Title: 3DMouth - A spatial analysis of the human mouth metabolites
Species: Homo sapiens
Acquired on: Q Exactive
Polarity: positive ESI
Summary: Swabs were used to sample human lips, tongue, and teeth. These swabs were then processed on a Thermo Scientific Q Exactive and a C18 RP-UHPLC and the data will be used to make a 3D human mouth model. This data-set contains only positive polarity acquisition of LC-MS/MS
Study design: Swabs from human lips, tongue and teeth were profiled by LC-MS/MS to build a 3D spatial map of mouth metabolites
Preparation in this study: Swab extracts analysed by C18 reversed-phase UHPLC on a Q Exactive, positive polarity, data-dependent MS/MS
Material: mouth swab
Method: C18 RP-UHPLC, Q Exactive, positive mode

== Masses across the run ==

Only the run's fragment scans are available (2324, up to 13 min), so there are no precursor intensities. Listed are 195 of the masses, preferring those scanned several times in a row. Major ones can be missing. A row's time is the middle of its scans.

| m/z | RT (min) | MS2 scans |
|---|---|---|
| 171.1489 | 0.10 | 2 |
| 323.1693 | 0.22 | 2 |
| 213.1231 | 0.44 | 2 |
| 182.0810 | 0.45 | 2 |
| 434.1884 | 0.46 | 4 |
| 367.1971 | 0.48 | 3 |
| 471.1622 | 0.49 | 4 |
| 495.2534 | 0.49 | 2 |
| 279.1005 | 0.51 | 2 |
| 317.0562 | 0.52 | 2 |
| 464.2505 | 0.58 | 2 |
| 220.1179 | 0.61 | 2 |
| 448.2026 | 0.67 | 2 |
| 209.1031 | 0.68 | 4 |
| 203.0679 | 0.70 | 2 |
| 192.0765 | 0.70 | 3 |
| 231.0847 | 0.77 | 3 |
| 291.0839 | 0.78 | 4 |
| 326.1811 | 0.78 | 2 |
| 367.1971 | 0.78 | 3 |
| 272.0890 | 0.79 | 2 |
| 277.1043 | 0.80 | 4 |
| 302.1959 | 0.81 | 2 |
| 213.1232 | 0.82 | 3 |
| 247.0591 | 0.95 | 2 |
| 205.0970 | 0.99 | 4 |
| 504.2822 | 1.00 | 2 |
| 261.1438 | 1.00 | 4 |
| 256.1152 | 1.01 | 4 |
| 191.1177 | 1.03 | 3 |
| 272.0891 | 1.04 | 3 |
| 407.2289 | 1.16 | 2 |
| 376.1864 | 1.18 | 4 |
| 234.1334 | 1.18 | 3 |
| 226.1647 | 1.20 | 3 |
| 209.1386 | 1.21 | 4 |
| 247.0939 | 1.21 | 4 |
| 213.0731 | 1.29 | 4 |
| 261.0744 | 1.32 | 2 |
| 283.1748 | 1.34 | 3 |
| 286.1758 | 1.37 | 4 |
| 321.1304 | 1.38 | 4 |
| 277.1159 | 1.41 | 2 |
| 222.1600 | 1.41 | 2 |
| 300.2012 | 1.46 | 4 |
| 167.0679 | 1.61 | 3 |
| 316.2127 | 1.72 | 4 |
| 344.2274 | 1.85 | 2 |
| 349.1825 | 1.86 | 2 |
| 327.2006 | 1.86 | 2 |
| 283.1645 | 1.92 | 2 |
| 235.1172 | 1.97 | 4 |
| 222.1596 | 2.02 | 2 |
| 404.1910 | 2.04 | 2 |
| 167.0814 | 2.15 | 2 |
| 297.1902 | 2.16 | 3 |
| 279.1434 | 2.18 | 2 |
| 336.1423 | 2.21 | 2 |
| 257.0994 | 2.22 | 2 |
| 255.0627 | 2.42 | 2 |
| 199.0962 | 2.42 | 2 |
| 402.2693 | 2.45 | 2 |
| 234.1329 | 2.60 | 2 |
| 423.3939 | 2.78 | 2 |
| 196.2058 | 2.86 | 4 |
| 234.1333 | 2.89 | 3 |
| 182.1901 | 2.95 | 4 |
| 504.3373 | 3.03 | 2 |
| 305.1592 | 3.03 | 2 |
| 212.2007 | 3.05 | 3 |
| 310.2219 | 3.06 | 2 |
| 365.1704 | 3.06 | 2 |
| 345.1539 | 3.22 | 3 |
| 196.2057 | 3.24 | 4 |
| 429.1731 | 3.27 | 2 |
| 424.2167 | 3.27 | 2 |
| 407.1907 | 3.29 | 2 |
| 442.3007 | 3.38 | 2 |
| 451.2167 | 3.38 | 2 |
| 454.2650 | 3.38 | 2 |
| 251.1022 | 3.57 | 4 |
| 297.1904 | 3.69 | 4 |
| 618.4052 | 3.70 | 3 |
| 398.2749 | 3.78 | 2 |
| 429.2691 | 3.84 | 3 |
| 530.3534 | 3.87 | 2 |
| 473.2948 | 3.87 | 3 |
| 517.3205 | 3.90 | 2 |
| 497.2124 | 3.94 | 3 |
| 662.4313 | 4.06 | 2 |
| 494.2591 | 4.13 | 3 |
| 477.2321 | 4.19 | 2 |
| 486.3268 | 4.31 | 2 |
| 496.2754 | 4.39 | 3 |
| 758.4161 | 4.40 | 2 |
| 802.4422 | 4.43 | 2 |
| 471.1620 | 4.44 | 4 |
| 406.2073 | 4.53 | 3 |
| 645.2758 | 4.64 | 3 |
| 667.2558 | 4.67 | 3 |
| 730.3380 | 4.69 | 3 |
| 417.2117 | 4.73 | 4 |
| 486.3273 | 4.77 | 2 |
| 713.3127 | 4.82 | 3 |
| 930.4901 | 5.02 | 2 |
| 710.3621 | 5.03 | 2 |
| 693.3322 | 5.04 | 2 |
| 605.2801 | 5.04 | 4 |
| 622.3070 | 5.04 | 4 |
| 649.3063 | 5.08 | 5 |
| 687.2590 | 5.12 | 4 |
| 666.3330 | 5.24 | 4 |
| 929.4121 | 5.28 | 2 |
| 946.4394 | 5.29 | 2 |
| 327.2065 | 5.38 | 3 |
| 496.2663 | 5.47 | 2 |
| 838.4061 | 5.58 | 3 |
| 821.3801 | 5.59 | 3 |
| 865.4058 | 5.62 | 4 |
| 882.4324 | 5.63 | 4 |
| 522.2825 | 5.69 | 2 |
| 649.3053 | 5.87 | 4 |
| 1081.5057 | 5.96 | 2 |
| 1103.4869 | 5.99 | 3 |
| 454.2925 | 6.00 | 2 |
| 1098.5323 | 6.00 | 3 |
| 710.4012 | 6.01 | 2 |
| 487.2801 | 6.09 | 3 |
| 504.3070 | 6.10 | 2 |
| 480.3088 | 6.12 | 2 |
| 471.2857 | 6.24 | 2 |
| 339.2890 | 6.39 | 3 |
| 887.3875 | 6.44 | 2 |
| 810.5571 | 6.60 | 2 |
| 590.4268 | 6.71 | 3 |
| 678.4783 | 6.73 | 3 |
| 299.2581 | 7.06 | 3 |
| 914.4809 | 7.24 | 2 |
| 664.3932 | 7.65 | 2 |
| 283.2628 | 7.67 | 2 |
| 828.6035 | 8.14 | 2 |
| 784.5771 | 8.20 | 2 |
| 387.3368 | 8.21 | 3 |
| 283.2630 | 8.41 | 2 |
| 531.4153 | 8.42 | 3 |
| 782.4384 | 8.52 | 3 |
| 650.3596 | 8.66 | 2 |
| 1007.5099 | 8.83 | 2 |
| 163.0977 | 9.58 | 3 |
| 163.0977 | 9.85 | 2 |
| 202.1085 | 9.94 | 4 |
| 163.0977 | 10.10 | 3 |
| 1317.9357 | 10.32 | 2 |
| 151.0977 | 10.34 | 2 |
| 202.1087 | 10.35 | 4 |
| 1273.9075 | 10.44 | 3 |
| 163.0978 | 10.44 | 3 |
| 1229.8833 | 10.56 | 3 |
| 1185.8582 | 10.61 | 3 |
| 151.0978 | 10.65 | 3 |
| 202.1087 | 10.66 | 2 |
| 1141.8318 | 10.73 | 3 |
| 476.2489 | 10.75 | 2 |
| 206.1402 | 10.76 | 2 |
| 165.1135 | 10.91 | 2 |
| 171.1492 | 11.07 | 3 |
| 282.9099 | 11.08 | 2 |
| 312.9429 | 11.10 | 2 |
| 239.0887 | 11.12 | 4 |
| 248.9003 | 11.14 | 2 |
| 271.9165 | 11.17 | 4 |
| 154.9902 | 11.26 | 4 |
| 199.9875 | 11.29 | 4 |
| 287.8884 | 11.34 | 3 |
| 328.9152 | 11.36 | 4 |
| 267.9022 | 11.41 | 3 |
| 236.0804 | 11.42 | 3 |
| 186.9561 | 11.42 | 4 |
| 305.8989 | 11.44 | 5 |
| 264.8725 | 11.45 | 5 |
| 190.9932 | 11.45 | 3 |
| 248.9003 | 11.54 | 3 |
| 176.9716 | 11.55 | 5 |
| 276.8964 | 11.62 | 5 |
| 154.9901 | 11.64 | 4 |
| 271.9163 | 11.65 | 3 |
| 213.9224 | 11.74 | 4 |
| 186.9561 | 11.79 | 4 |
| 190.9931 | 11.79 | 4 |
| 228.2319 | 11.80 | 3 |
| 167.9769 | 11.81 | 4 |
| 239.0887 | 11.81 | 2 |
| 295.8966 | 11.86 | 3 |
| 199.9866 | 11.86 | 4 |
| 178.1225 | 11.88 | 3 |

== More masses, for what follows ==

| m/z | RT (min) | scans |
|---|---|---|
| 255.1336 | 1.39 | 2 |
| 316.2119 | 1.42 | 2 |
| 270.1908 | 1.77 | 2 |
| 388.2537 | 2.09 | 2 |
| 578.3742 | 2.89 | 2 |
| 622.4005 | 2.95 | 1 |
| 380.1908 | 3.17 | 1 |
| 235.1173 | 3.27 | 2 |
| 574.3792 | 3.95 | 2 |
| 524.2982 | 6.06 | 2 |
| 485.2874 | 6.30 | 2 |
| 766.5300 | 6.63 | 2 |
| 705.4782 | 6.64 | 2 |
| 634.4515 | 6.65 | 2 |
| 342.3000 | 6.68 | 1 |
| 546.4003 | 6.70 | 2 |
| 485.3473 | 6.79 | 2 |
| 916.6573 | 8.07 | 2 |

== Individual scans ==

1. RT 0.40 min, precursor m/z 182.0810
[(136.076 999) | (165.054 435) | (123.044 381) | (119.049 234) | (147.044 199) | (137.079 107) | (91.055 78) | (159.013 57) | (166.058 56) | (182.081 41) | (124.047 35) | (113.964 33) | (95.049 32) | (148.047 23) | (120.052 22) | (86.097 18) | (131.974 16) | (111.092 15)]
[M+H]+, C9H11NO3, NC(Cc1ccc(O)cc1)C(=O)O, Tyrosine [level 2].
Annotated peaks:
182.081: C9H12NO3+ precursor
165.054: C9H9O3+
147.044: C9H7O2+
136.076: C8H10NO+
123.044: C7H7O2+
119.049: C8H7O+
95.049: C6H7O+
91.055: C7H7+

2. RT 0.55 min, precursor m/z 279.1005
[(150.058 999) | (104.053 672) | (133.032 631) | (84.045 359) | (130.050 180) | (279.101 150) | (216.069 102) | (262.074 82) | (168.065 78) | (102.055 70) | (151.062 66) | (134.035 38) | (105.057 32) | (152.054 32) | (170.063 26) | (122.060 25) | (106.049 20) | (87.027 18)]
C10H18N2O5S, seen as [M+H]+. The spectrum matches gamma-Glutamylmethionine, CSCCC(NC(=O)CCC(N)C(=O)O)C(=O)O (MSI level 2).
Annotated peaks:
279.101: C10H19N2O5S+ precursor
262.074: C10H16NO5S+
216.069: C9H14NO3S+
170.063: C8H12NOS+
168.065: C8H10NO3+
150.058: C5H12NO2S+
133.032: C5H9O2S+
130.050: C5H8NO3+
122.060: C7H8NO+
104.053: C4H10NS+
102.055: C4H8NO2+
87.027: C4H7S+
84.045: C4H6NO+

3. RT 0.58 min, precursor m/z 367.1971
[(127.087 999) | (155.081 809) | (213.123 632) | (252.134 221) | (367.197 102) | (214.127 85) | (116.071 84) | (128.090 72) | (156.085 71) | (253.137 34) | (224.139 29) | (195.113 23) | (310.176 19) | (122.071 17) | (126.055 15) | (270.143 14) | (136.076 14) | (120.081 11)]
[M+H]+ of C17H26N4O5; probably NCC(=O)N1CCCC1C(=O)N1CCCC1C(=O)N1CCCC1C(=O)O or a near isomer. (p = 0.74).
Annotated peaks:
367.197: C17H27N4O5+ precursor
252.134: C12H18N3O3+
213.123: C10H17N2O3+
127.087: C6H11N2O+
116.071: C5H10NO2+

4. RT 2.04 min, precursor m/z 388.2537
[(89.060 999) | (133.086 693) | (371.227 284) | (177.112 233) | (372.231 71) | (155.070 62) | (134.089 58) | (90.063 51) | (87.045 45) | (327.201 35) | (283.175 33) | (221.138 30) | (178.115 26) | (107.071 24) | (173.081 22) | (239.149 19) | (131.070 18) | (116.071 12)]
[M+NH4]+ of C16H34O9, probably Octaethylene glycol, OCCOCCOCCOCCOCCOCCOCCOCCO. (p = 0.90).
Annotated peaks:
371.227: C16H35O9+
177.112: C8H17O4+
133.086: C6H13O3+
89.060: C4H9O2+
87.045: C4H7O2+
Ranked candidates for C16H34O9 [M+NH4]+:
Octaethylene glycol, OCCOCCOCCOCCOCCOCCOCCOCCO 90%
not listed 10%

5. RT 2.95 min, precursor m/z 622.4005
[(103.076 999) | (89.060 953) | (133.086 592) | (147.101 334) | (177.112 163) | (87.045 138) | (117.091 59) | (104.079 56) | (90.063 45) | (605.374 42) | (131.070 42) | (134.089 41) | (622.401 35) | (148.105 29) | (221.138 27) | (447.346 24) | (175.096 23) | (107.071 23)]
Tentatively COCCOCCOCCOCCOCCOCCOCCOCCOCCOCCOCCOCCOCCO (C27H56O14, [M+NH4]+). (p = 0.65).
Annotated peaks:
622.401: C27H60NO14+ precursor
605.374: C27H57O14+
177.112: C8H17O4+
147.101: C7H15O3+
133.086: C6H13O3+
131.070: C6H11O3+
117.091: C6H13O2+
103.076: C5H11O2+
89.060: C4H9O2+
87.045: C4H7O2+
Ranked candidates for C27H56O14 [M+NH4]+:
COCCOCCOCCOCCOCCOCCOCCOCCOCCOCCOCCOCCOCCO 65%
not listed 35%

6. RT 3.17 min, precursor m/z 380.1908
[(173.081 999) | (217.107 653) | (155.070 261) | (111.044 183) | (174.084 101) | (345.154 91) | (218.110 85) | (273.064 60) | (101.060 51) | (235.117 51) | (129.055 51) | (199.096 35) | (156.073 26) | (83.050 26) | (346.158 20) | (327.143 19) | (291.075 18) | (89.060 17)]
[M+NH4]+ of C16H26O9, probably O=C(O)CCCCC(=O)OCCOCCOC(=O)CCCCC(=O)O. (p = 0.78).
Annotated peaks:
345.154: C16H25O8+
235.117: C10H19O6+
217.107: C10H17O5+
173.081: C8H13O4+
129.055: C6H9O3+
111.044: C6H7O2+
101.060: C5H9O2+
Ranked candidates for C16H26O9 [M+NH4]+:
O=C(O)CCCCC(=O)OCCOCCOC(=O)CCCCC(=O)O 78%
not listed 22%

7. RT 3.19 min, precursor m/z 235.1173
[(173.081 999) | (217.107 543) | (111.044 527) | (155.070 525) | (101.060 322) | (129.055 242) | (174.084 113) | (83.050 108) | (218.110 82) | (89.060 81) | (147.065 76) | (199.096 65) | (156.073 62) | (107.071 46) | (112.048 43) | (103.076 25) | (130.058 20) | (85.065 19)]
[M+H]+ of C10H18O6; a weak lead is 6-[2-(2-hydroxyethoxy)ethoxy]-6-oxohexanoic acid, O=C(O)CCCCC(=O)OCCOCCO or something close to it. (p = 0.51).
Annotated peaks:
217.107: C10H17O5+
199.096: C10H15O4+
173.081: C8H13O4+
147.065: C6H11O4+
129.055: C6H9O3+
111.044: C6H7O2+
107.071: C4H11O3+
101.060: C5H9O2+
89.060: C4H9O2+
83.050: C5H7O+
Ranked candidates for C10H18O6 [M+H]+:
6-[2-(2-hydroxyethoxy)ethoxy]-6-oxohexanoic acid, O=C(O)CCCCC(=O)OCCOCCO 33%
bis(2-hydroxyethyl) hexanedioate, O=C(CCCCC(=O)OCCO)OCCO 18%
not listed 49%

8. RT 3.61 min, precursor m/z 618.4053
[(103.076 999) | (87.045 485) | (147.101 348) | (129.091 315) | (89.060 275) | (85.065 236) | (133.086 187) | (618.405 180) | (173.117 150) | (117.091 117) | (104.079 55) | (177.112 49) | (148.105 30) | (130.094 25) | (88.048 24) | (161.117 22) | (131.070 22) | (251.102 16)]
Tentatively C=CCOCCOCCOCCOCCOCCOCCOCCOCCOCCOCCOCCOCCOC (C28H56O13, [M+NH4]+). (p = 0.58).
Annotated peaks:
618.405: C28H60NO13+ precursor
177.112: C8H17O4+
173.117: C9H17O3+
147.101: C7H15O3+
133.086: C6H13O3+
129.091: C7H13O2+
117.091: C6H13O2+
103.076: C5H11O2+
89.060: C4H9O2+
87.045: C4H7O2+
85.065: C5H9O+
Ranked candidates for C28H56O13 [M+NH4]+:
C=CCOCCOCCOCCOCCOCCOCCOCCOCCOCCOCCOCCOCCOC 58%
COCCOCCOCCOCCOCCOCCOCCOCCOCCOCCOCCOC1CCCCO1 5%
C=COCCCOCCOCCOCCOCCOCCOCCOCCOCCOCCOCCOCCOC 3%
not listed 34%

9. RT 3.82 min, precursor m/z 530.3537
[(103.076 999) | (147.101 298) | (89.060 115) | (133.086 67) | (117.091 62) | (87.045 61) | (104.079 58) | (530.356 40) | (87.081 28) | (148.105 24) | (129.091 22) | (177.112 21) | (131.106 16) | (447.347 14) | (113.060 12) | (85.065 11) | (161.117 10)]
Tentatively C=CCOCCOCCOCCOCCOCCOCCOCCOCCOCCOCCOC (C24H48O11, [M+NH4]+). (p = 0.55).
Annotated peaks:
530.356: C24H52NO11+ precursor
147.101: C7H15O3+
133.086: C6H13O3+
117.091: C6H13O2+
103.076: C5H11O2+
89.060: C4H9O2+
87.045: C4H7O2+
Ranked candidates for C24H48O11 [M+NH4]+:
C=CCOCCOCCOCCOCCOCCOCCOCCOCCOCCOCCOC 55%
C=COCCCOCCOCCOCCOCCOCCOCCOCCOCCOCCOC 3%
not listed 42%

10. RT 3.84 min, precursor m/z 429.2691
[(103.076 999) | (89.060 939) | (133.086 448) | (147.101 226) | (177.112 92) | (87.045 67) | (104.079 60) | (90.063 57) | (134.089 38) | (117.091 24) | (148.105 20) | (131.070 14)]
[M+H]+ of C19H40O10, probably nonaethylene glycol monomethyl ether, COCCOCCOCCOCCOCCOCCOCCOCCOCCO. (p = 0.76).
Annotated peaks:
177.112: C8H17O4+
147.101: C7H15O3+
133.086: C6H13O3+
103.076: C5H11O2+
89.060: C4H9O2+
87.045: C4H7O2+
Ranked candidates for C19H40O10 [M+H]+:
nonaethylene glycol monomethyl ether, COCCOCCOCCOCCOCCOCCOCCOCCOCCO 76%
not listed 24%

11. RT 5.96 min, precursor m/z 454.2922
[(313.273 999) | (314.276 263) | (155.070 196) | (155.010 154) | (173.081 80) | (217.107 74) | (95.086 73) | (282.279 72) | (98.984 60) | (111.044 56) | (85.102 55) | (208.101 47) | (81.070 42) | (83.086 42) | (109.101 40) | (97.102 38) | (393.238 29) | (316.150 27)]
Level 3: LPE 16:0 | C21H44NO7P | [M+H]+. Branching and the place of the chain on the backbone are not determined.
Annotated peaks:
313.273: C19H37O3+
282.279: C18H36NO+
173.081: C8H13O4+
155.010: C3H8O5P+
111.044: C6H7O2+
109.101: C8H13+
98.984: H4O4P+
95.086: C7H11+
85.102: C6H13+
83.086: C6H11+
81.070: C6H9+

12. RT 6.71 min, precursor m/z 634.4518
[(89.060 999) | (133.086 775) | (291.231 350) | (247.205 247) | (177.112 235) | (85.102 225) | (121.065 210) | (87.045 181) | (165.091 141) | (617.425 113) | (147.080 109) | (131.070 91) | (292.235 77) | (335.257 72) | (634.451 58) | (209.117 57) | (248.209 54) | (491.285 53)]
Nonoxynol-9, C33H60O10, [M+NH4]+, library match (level 2). SMILES CCCCCCCCCc1ccc(OCCOCCOCCOCCOCCOCCOCCOCCOCCO)cc1.
Annotated peaks:
634.451: C33H64NO10+ precursor
617.425: C33H61O10+
491.285: C24H43O10+
335.257: C21H35O3+
291.231: C19H31O2+
247.205: C17H27O+
209.117: C12H17O3+
177.112: C8H17O4+
165.091: C10H13O2+
147.080: C10H11O+
133.086: C6H13O3+
131.070: C6H11O3+
121.065: C8H9O+
89.060: C4H9O2+
87.045: C4H7O2+
85.102: C6H13+

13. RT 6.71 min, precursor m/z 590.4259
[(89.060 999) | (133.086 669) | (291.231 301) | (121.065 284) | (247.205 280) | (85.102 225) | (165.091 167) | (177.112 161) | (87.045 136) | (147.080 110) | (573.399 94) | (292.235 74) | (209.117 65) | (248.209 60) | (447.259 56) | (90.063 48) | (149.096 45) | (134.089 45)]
[M+NH4]+ of C31H56O9; a weak lead is CCCCCCCCCc1ccc(OCCOCCOCCOCCOCCOCCOCCOCCO)cc1 or something close to it. (p = 0.52).
Annotated peaks:
573.399: C31H57O9+
447.259: C22H39O9+
291.231: C19H31O2+
247.205: C17H27O+
209.117: C12H17O3+
165.091: C10H13O2+
149.096: C10H13O+
147.080: C10H11O+
121.065: C8H9O+
87.045: C4H7O2+
85.102: C6H13+
Ranked candidates for C31H56O9 [M+NH4]+:
CCCCCCCCCc1ccc(OCCOCCOCCOCCOCCOCCOCCOCCO)cc1 30%
CCCCCCC(C)(C)c1ccc(OCCOCCOCCOCCOCCOCCOCCOCCO)cc1 20%
not listed 50%

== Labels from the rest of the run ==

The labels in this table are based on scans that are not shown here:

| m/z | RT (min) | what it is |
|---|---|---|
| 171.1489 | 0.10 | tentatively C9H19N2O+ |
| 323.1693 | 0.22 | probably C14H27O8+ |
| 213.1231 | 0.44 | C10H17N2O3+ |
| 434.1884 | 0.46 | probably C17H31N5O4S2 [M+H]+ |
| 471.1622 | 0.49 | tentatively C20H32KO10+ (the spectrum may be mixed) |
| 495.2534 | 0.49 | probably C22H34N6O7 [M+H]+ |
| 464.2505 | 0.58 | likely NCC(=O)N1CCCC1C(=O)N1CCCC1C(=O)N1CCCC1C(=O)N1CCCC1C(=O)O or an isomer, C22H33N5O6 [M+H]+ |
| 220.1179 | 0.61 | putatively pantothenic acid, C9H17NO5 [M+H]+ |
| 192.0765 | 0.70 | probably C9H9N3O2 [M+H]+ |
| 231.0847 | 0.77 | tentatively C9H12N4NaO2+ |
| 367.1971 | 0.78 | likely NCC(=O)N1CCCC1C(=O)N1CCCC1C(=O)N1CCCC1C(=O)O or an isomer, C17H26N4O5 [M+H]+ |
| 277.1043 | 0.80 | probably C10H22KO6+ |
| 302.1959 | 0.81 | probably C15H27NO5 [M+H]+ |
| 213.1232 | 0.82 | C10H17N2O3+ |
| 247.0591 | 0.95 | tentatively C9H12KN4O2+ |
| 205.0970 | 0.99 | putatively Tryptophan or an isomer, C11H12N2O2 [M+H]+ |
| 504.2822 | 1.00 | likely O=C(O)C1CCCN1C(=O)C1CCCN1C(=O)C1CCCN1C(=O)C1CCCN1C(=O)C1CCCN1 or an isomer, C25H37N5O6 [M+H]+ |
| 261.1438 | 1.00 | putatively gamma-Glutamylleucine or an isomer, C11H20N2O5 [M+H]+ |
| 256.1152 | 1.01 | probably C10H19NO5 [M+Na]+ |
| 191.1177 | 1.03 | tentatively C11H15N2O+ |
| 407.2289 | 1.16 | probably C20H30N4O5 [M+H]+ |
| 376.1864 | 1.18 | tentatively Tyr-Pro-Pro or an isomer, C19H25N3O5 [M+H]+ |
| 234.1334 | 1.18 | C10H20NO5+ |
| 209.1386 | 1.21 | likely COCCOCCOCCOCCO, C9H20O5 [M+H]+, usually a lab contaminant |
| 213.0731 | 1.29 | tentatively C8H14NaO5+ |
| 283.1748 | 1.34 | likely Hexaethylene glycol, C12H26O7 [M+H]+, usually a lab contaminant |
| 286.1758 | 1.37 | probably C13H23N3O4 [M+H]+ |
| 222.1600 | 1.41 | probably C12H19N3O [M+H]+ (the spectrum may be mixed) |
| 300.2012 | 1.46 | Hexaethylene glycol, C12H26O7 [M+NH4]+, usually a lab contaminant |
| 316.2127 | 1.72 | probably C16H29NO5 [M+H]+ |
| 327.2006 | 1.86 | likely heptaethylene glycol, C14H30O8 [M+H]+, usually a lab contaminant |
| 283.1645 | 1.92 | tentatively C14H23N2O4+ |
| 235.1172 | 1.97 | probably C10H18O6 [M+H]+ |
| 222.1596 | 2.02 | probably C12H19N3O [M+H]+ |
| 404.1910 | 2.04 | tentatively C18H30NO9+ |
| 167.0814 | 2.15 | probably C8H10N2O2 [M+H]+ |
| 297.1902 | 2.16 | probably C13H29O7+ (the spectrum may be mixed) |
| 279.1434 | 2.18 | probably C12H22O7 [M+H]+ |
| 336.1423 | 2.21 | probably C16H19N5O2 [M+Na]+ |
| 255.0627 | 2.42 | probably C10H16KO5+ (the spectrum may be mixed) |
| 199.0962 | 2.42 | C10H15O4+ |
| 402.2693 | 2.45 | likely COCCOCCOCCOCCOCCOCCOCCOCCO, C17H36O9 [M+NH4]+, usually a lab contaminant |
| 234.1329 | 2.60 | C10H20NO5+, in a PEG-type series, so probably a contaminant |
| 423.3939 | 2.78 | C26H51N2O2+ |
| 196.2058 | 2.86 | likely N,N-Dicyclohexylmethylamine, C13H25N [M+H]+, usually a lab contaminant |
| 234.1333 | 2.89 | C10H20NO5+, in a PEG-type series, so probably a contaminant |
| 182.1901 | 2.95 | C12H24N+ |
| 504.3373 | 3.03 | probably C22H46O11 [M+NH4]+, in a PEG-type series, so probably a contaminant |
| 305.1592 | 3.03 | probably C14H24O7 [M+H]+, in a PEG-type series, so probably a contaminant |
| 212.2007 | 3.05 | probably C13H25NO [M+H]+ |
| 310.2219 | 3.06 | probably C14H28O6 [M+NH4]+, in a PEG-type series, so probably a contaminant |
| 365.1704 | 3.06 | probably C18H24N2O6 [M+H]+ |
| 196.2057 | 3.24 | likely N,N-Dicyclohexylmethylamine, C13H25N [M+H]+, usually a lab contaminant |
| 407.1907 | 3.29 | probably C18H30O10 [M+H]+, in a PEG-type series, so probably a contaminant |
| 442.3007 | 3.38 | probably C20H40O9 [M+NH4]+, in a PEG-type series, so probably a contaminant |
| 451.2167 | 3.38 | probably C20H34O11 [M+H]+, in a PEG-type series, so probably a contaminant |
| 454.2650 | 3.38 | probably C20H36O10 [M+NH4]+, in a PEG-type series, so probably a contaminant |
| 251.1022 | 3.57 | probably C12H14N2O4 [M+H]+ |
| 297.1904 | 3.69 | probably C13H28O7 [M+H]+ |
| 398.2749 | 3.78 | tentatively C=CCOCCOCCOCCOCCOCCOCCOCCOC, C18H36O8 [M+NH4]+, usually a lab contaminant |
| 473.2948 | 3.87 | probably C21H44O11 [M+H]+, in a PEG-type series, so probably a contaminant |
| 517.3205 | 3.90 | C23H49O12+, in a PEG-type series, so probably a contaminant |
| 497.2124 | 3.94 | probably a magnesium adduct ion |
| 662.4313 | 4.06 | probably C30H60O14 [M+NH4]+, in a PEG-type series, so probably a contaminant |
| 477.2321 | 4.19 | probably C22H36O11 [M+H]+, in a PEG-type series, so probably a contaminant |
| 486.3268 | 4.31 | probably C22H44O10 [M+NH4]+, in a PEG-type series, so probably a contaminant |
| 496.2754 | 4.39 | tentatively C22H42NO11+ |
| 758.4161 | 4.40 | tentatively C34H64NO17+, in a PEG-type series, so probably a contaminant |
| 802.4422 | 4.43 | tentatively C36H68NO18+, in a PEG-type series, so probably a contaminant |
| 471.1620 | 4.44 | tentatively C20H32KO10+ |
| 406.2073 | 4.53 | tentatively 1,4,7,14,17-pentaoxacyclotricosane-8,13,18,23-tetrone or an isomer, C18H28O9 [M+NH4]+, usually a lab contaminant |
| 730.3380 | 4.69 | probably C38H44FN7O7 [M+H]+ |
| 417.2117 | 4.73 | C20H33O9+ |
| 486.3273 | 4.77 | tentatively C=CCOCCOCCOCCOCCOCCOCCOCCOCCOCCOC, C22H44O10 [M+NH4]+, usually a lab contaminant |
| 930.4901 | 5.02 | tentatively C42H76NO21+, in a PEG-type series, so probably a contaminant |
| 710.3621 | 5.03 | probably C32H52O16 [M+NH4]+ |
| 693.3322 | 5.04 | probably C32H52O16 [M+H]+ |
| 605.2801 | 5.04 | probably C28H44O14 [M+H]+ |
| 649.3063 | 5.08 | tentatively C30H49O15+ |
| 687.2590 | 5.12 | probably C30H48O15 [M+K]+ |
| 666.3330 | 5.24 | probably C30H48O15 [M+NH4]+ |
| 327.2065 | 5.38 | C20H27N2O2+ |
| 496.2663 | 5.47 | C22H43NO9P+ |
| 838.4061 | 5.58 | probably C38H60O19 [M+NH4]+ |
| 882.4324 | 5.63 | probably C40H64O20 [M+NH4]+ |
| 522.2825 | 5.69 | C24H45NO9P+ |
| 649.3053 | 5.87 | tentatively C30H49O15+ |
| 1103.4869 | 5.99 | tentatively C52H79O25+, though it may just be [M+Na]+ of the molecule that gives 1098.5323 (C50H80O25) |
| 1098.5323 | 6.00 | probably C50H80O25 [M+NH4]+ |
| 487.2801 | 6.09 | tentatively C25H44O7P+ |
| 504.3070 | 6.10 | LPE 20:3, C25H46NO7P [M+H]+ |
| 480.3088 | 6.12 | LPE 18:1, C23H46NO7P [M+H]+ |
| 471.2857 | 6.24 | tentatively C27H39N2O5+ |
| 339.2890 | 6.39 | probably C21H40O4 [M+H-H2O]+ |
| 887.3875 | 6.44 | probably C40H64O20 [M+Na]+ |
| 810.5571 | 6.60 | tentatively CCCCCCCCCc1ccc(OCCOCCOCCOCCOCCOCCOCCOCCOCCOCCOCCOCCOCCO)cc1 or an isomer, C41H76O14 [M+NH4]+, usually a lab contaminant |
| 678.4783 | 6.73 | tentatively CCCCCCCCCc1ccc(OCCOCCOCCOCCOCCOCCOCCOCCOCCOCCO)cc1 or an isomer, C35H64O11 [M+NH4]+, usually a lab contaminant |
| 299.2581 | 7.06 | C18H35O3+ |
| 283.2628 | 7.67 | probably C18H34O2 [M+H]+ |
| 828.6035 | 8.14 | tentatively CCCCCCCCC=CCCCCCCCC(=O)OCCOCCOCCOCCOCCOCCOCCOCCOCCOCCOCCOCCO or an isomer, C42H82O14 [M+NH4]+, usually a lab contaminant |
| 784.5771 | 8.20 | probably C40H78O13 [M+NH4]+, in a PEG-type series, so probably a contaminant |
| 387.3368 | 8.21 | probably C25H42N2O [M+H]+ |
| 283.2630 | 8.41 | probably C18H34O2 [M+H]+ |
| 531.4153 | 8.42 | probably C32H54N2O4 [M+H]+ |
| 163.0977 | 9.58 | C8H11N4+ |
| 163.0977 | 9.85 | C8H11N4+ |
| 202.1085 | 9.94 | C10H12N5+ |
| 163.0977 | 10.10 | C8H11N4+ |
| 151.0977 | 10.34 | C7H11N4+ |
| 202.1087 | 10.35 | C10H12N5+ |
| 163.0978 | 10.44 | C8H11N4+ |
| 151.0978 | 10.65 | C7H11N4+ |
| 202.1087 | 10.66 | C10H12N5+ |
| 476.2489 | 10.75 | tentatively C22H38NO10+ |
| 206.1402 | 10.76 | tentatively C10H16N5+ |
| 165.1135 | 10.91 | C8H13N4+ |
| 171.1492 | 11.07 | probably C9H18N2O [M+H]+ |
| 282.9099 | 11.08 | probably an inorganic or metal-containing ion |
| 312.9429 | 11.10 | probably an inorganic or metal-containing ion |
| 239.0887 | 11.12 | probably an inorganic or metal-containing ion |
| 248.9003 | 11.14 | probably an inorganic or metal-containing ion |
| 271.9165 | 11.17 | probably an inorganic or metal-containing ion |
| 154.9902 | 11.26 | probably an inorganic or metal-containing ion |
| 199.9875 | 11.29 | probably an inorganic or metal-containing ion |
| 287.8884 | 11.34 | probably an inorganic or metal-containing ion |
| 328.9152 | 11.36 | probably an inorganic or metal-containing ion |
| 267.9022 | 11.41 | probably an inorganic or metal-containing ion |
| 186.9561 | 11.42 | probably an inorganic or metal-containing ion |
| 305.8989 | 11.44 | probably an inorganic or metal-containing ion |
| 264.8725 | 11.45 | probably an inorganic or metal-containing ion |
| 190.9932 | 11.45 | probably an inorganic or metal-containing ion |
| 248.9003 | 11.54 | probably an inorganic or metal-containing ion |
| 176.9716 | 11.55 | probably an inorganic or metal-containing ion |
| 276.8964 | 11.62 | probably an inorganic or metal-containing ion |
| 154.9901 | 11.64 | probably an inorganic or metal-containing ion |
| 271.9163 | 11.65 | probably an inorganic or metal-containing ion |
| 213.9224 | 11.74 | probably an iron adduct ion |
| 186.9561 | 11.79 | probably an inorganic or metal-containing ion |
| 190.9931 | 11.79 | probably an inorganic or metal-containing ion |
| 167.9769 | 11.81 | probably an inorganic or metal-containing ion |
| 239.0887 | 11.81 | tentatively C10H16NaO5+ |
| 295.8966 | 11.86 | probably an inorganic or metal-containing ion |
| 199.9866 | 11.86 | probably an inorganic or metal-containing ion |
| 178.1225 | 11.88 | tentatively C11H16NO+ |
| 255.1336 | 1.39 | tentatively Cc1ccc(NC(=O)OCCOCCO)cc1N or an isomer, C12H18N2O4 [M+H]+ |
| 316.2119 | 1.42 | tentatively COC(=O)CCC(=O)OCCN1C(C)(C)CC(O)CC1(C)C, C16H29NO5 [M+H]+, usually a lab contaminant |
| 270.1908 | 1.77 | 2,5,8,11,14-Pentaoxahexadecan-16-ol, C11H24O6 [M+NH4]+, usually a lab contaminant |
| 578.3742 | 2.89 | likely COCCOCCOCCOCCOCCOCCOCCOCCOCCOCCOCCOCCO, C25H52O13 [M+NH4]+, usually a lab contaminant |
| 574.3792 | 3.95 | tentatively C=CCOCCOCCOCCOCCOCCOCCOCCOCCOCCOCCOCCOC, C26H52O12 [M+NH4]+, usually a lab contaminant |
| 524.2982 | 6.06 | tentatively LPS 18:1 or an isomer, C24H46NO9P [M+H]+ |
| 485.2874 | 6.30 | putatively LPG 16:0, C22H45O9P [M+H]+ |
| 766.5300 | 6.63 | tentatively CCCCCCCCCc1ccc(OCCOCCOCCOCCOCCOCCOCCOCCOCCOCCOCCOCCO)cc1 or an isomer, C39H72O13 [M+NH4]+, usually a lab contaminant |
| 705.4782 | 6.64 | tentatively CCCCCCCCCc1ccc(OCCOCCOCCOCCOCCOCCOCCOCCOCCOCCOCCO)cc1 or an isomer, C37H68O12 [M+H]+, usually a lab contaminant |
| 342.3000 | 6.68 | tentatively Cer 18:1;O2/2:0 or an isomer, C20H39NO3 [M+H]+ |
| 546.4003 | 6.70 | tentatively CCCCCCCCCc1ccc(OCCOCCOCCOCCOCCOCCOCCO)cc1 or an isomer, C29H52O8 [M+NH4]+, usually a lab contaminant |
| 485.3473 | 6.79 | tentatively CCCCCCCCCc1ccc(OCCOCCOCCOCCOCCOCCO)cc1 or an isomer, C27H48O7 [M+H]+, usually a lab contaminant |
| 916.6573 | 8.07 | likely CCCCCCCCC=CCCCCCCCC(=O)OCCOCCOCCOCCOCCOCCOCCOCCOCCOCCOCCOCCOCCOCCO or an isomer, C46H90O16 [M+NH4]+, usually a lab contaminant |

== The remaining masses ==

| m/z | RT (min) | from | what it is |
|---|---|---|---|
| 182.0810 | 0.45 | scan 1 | putatively Tyrosine, C9H11NO3 [M+H]+ |
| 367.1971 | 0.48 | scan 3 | likely NCC(=O)N1CCCC1C(=O)N1CCCC1C(=O)N1CCCC1C(=O)O or an isomer, C17H26N4O5 [M+H]+ |
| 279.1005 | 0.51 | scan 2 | putatively gamma-Glutamylmethionine, C10H18N2O5S [M+H]+ |
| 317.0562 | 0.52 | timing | probably [M+K]+ of the molecule that gives 279.1005 (putatively gamma-Glutamylmethionine) |
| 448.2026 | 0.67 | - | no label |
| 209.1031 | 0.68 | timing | probably [M+NH4]+ of the molecule that gives 192.0765 (C9H9N3O2) |
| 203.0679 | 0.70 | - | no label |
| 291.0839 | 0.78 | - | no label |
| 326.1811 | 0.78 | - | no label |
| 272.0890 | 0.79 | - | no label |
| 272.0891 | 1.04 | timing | probably [M+K]+ of the molecule that gives 256.1152 (C10H19NO5) |
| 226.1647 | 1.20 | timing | probably [M+NH4]+ of the molecule that gives 209.1386 (likely COCCOCCOCCOCCO), usually a lab contaminant |
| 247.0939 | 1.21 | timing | probably [M+K]+ of the molecule that gives 209.1386 (likely COCCOCCOCCOCCO), usually a lab contaminant |
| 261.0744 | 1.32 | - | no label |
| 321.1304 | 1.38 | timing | probably [M+K]+ of the molecule that gives 283.1748 (likely Hexaethylene glycol), usually a lab contaminant |
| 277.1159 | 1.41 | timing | probably [M+Na]+ of the molecule that gives 255.1336 (tentatively Cc1ccc(NC(=O)OCCOCCO)cc1N or an isomer) |
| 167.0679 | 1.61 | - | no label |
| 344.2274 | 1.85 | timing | probably [M+NH4]+ of the molecule that gives 327.2006 (likely heptaethylene glycol), usually a lab contaminant |
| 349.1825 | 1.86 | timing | probably [M+Na]+ of the molecule that gives 327.2006 (likely heptaethylene glycol), usually a lab contaminant |
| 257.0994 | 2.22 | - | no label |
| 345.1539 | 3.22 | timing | probably [M+H-H2O]+ of the molecule that gives 380.1908 (likely O=C(O)CCCCC(=O)OCCOCCOC(=O)CCCCC(=O)O), usually a lab contaminant |
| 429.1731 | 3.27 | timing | probably [M+Na]+ of the molecule that gives 407.1907 (C18H30O10), in a PEG-type series, so probably a contaminant |
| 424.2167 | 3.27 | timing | probably [M+NH4]+ of the molecule that gives 407.1907 (C18H30O10), in a PEG-type series, so probably a contaminant |
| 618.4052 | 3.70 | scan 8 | tentatively C=CCOCCOCCOCCOCCOCCOCCOCCOCCOCCOCCOCCOCCOC, C28H56O13 [M+NH4]+, usually a lab contaminant |
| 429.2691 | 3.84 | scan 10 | likely nonaethylene glycol monomethyl ether, C19H40O10 [M+H]+, usually a lab contaminant |
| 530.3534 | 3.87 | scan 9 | tentatively C=CCOCCOCCOCCOCCOCCOCCOCCOCCOCCOCCOC, C24H48O11 [M+NH4]+, usually a lab contaminant |
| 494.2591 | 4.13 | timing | probably [M+NH4]+ of the molecule that gives 477.2321 (C22H36O11), in a PEG-type series, so probably a contaminant |
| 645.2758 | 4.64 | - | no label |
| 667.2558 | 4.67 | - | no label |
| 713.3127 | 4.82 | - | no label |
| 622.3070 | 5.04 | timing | probably [M+NH4]+ of the molecule that gives 605.2801 (C28H44O14) |
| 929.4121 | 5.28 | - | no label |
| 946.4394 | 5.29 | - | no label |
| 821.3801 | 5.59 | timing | probably [M+H]+ of the molecule that gives 838.4061 (C38H60O19) |
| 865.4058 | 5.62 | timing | probably [M+H]+ of the molecule that gives 882.4324 (C40H64O20) |
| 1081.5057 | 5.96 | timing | probably [M+H]+ of the molecule that gives 1098.5323 (C50H80O25) |
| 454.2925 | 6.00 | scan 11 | LPE 16:0, C21H44NO7P [M+H]+ |
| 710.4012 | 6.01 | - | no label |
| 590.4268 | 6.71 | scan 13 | tentatively CCCCCCCCCc1ccc(OCCOCCOCCOCCOCCOCCOCCOCCO)cc1 or an isomer, C31H56O9 [M+NH4]+, usually a lab contaminant |
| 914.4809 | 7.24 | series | probably an ethoxylated polymer, in a series 44.026 Da apart in neutral mass |
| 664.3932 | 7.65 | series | probably an ethoxylated polymer, in a series 44.026 Da apart in neutral mass |
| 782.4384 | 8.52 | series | probably an ethoxylated polymer, in a series 44.026 Da apart in neutral mass |
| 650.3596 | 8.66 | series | probably an ethoxylated polymer, in a series 44.026 Da apart in neutral mass |
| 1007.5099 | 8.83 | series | probably an ethoxylated polymer, in a series 44.026 Da apart in neutral mass |
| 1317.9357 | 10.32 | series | probably an ethoxylated polymer, in a series 44.026 Da apart in neutral mass |
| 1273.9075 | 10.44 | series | probably an ethoxylated polymer, in a series 44.026 Da apart in neutral mass |
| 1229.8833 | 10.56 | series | probably an ethoxylated polymer, in a series 44.026 Da apart in neutral mass |
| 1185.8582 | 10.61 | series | probably an ethoxylated polymer, in a series 44.026 Da apart in neutral mass |
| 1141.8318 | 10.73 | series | probably an ethoxylated polymer, in a series 44.026 Da apart in neutral mass |
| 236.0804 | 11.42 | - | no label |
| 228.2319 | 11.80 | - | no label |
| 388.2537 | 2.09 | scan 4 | likely Octaethylene glycol, C16H34O9 [M+NH4]+, usually a lab contaminant |
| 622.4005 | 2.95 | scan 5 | tentatively COCCOCCOCCOCCOCCOCCOCCOCCOCCOCCOCCOCCOCCO, C27H56O14 [M+NH4]+, usually a lab contaminant |
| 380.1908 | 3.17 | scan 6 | likely O=C(O)CCCCC(=O)OCCOCCOC(=O)CCCCC(=O)O, C16H26O9 [M+NH4]+, usually a lab contaminant |
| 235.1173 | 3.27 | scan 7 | tentatively 6-[2-(2-hydroxyethoxy)ethoxy]-6-oxohexanoic acid or an isomer, C10H18O6 [M+H]+, usually a lab contaminant |
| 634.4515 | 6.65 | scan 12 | putatively Nonoxynol-9, C33H60O10 [M+NH4]+, usually a lab contaminant |

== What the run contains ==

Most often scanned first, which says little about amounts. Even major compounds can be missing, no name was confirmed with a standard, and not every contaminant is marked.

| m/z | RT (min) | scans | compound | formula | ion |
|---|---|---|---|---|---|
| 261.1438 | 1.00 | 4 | putatively gamma-Glutamylleucine or an isomer | C11H20N2O5 | [M+H]+ |
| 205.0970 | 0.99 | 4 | putatively Tryptophan or an isomer | C11H12N2O2 | [M+H]+ |
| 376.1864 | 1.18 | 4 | tentatively Tyr-Pro-Pro or an isomer | C19H25N3O5 | [M+H]+ |
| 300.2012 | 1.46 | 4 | Hexaethylene glycol, usually a lab contaminant | C12H26O7 | [M+NH4]+ |
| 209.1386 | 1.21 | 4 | likely COCCOCCOCCOCCO, usually a lab contaminant | C9H20O5 | [M+H]+ |
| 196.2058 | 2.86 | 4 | likely N,N-Dicyclohexylmethylamine, usually a lab contaminant | C13H25N | [M+H]+ |
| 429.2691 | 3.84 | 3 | likely nonaethylene glycol monomethyl ether, usually a lab contaminant | C19H40O10 | [M+H]+ |
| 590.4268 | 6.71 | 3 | tentatively CCCCCCCCCc1ccc(OCCOCCOCCOCCOCCOCCOCCOCCO)cc1 or an isomer, usually a lab contaminant | C31H56O9 | [M+NH4]+ |
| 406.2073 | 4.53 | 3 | tentatively 1,4,7,14,17-pentaoxacyclotricosane-8,13,18,23-tetrone or an isomer, usually a lab contaminant | C18H28O9 | [M+NH4]+ |
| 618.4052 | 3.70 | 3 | tentatively C=CCOCCOCCOCCOCCOCCOCCOCCOCCOCCOCCOCCOCCOC, usually a lab contaminant | C28H56O13 | [M+NH4]+ |
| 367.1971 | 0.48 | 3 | likely NCC(=O)N1CCCC1C(=O)N1CCCC1C(=O)N1CCCC1C(=O)O or an isomer | C17H26N4O5 | [M+H]+ |
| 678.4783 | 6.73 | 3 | tentatively CCCCCCCCCc1ccc(OCCOCCOCCOCCOCCOCCOCCOCCOCCOCCO)cc1 or an isomer, usually a lab contaminant | C35H64O11 | [M+NH4]+ |
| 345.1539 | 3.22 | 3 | likely O=C(O)CCCCC(=O)OCCOCCOC(=O)CCCCC(=O)O, usually a lab contaminant | C16H26O9 | probably [M+H-H2O]+ |
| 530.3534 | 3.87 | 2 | tentatively C=CCOCCOCCOCCOCCOCCOCCOCCOCCOCCOCCOC, usually a lab contaminant | C24H48O11 | [M+NH4]+ |
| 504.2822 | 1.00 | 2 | likely O=C(O)C1CCCN1C(=O)C1CCCN1C(=O)C1CCCN1C(=O)C1CCCN1C(=O)C1CCCN1 or an isomer | C25H37N5O6 | [M+H]+ |
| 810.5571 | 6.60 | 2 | tentatively CCCCCCCCCc1ccc(OCCOCCOCCOCCOCCOCCOCCOCCOCCOCCOCCOCCOCCO)cc1 or an isomer, usually a lab contaminant | C41H76O14 | [M+NH4]+ |
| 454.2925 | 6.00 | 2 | LPE 16:0 | C21H44NO7P | [M+H]+ |
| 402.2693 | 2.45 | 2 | likely COCCOCCOCCOCCOCCOCCOCCOCCO, usually a lab contaminant | C17H36O9 | [M+NH4]+ |
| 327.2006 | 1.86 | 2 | likely heptaethylene glycol, usually a lab contaminant | C14H30O8 | [M+H]+ |
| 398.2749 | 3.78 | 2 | tentatively C=CCOCCOCCOCCOCCOCCOCCOCCOC, usually a lab contaminant | C18H36O8 | [M+NH4]+ |
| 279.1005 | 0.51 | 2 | putatively gamma-Glutamylmethionine | C10H18N2O5S | [M+H]+ |
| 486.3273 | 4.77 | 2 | tentatively C=CCOCCOCCOCCOCCOCCOCCOCCOCCOCCOC, usually a lab contaminant | C22H44O10 | [M+NH4]+ |
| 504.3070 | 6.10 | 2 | LPE 20:3 | C25H46NO7P | [M+H]+ |
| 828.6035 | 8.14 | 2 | tentatively CCCCCCCCC=CCCCCCCCC(=O)OCCOCCOCCOCCOCCOCCOCCOCCOCCOCCOCCOCCO or an isomer, usually a lab contaminant | C42H82O14 | [M+NH4]+ |
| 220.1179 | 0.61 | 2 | putatively pantothenic acid | C9H17NO5 | [M+H]+ |
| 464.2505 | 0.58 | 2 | likely NCC(=O)N1CCCC1C(=O)N1CCCC1C(=O)N1CCCC1C(=O)N1CCCC1C(=O)O or an isomer | C22H33N5O6 | [M+H]+ |
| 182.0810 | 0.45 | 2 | putatively Tyrosine | C9H11NO3 | [M+H]+ |
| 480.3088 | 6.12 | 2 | LPE 18:1 | C23H46NO7P | [M+H]+ |
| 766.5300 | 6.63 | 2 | tentatively CCCCCCCCCc1ccc(OCCOCCOCCOCCOCCOCCOCCOCCOCCOCCOCCOCCO)cc1 or an isomer, usually a lab contaminant | C39H72O13 | [M+NH4]+ |
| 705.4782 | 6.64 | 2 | tentatively CCCCCCCCCc1ccc(OCCOCCOCCOCCOCCOCCOCCOCCOCCOCCOCCO)cc1 or an isomer, usually a lab contaminant | C37H68O12 | [M+H]+ |
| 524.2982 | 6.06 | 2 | tentatively LPS 18:1 or an isomer | C24H46NO9P | [M+H]+ |
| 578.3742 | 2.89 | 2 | likely COCCOCCOCCOCCOCCOCCOCCOCCOCCOCCOCCOCCO, usually a lab contaminant | C25H52O13 | [M+NH4]+ |
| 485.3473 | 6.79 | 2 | tentatively CCCCCCCCCc1ccc(OCCOCCOCCOCCOCCOCCO)cc1 or an isomer, usually a lab contaminant | C27H48O7 | [M+H]+ |
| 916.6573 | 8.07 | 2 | likely CCCCCCCCC=CCCCCCCCC(=O)OCCOCCOCCOCCOCCOCCOCCOCCOCCOCCOCCOCCOCCOCCO or an isomer, usually a lab contaminant | C46H90O16 | [M+NH4]+ |
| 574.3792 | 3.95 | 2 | tentatively C=CCOCCOCCOCCOCCOCCOCCOCCOCCOCCOCCOCCOC, usually a lab contaminant | C26H52O12 | [M+NH4]+ |
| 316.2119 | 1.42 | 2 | tentatively COC(=O)CCC(=O)OCCN1C(C)(C)CC(O)CC1(C)C, usually a lab contaminant | C16H29NO5 | [M+H]+ |
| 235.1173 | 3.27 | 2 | tentatively 6-[2-(2-hydroxyethoxy)ethoxy]-6-oxohexanoic acid or an isomer, usually a lab contaminant | C10H18O6 | [M+H]+ |
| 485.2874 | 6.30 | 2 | putatively LPG 16:0 | C22H45O9P | [M+H]+ |
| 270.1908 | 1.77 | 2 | 2,5,8,11,14-Pentaoxahexadecan-16-ol, usually a lab contaminant | C11H24O6 | [M+NH4]+ |
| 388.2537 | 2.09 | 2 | likely Octaethylene glycol, usually a lab contaminant | C16H34O9 | [M+NH4]+ |
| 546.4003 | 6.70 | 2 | tentatively CCCCCCCCCc1ccc(OCCOCCOCCOCCOCCOCCOCCO)cc1 or an isomer, usually a lab contaminant | C29H52O8 | [M+NH4]+ |
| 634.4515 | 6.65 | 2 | putatively Nonoxynol-9, usually a lab contaminant | C33H60O10 | [M+NH4]+ |
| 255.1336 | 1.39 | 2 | tentatively Cc1ccc(NC(=O)OCCOCCO)cc1N or an isomer | C12H18N2O4 | [M+H]+ |
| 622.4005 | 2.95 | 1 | tentatively COCCOCCOCCOCCOCCOCCOCCOCCOCCOCCOCCOCCOCCO, usually a lab contaminant | C27H56O14 | [M+NH4]+ |
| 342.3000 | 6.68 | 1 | tentatively Cer 18:1;O2/2:0 or an isomer | C20H39NO3 | [M+H]+ |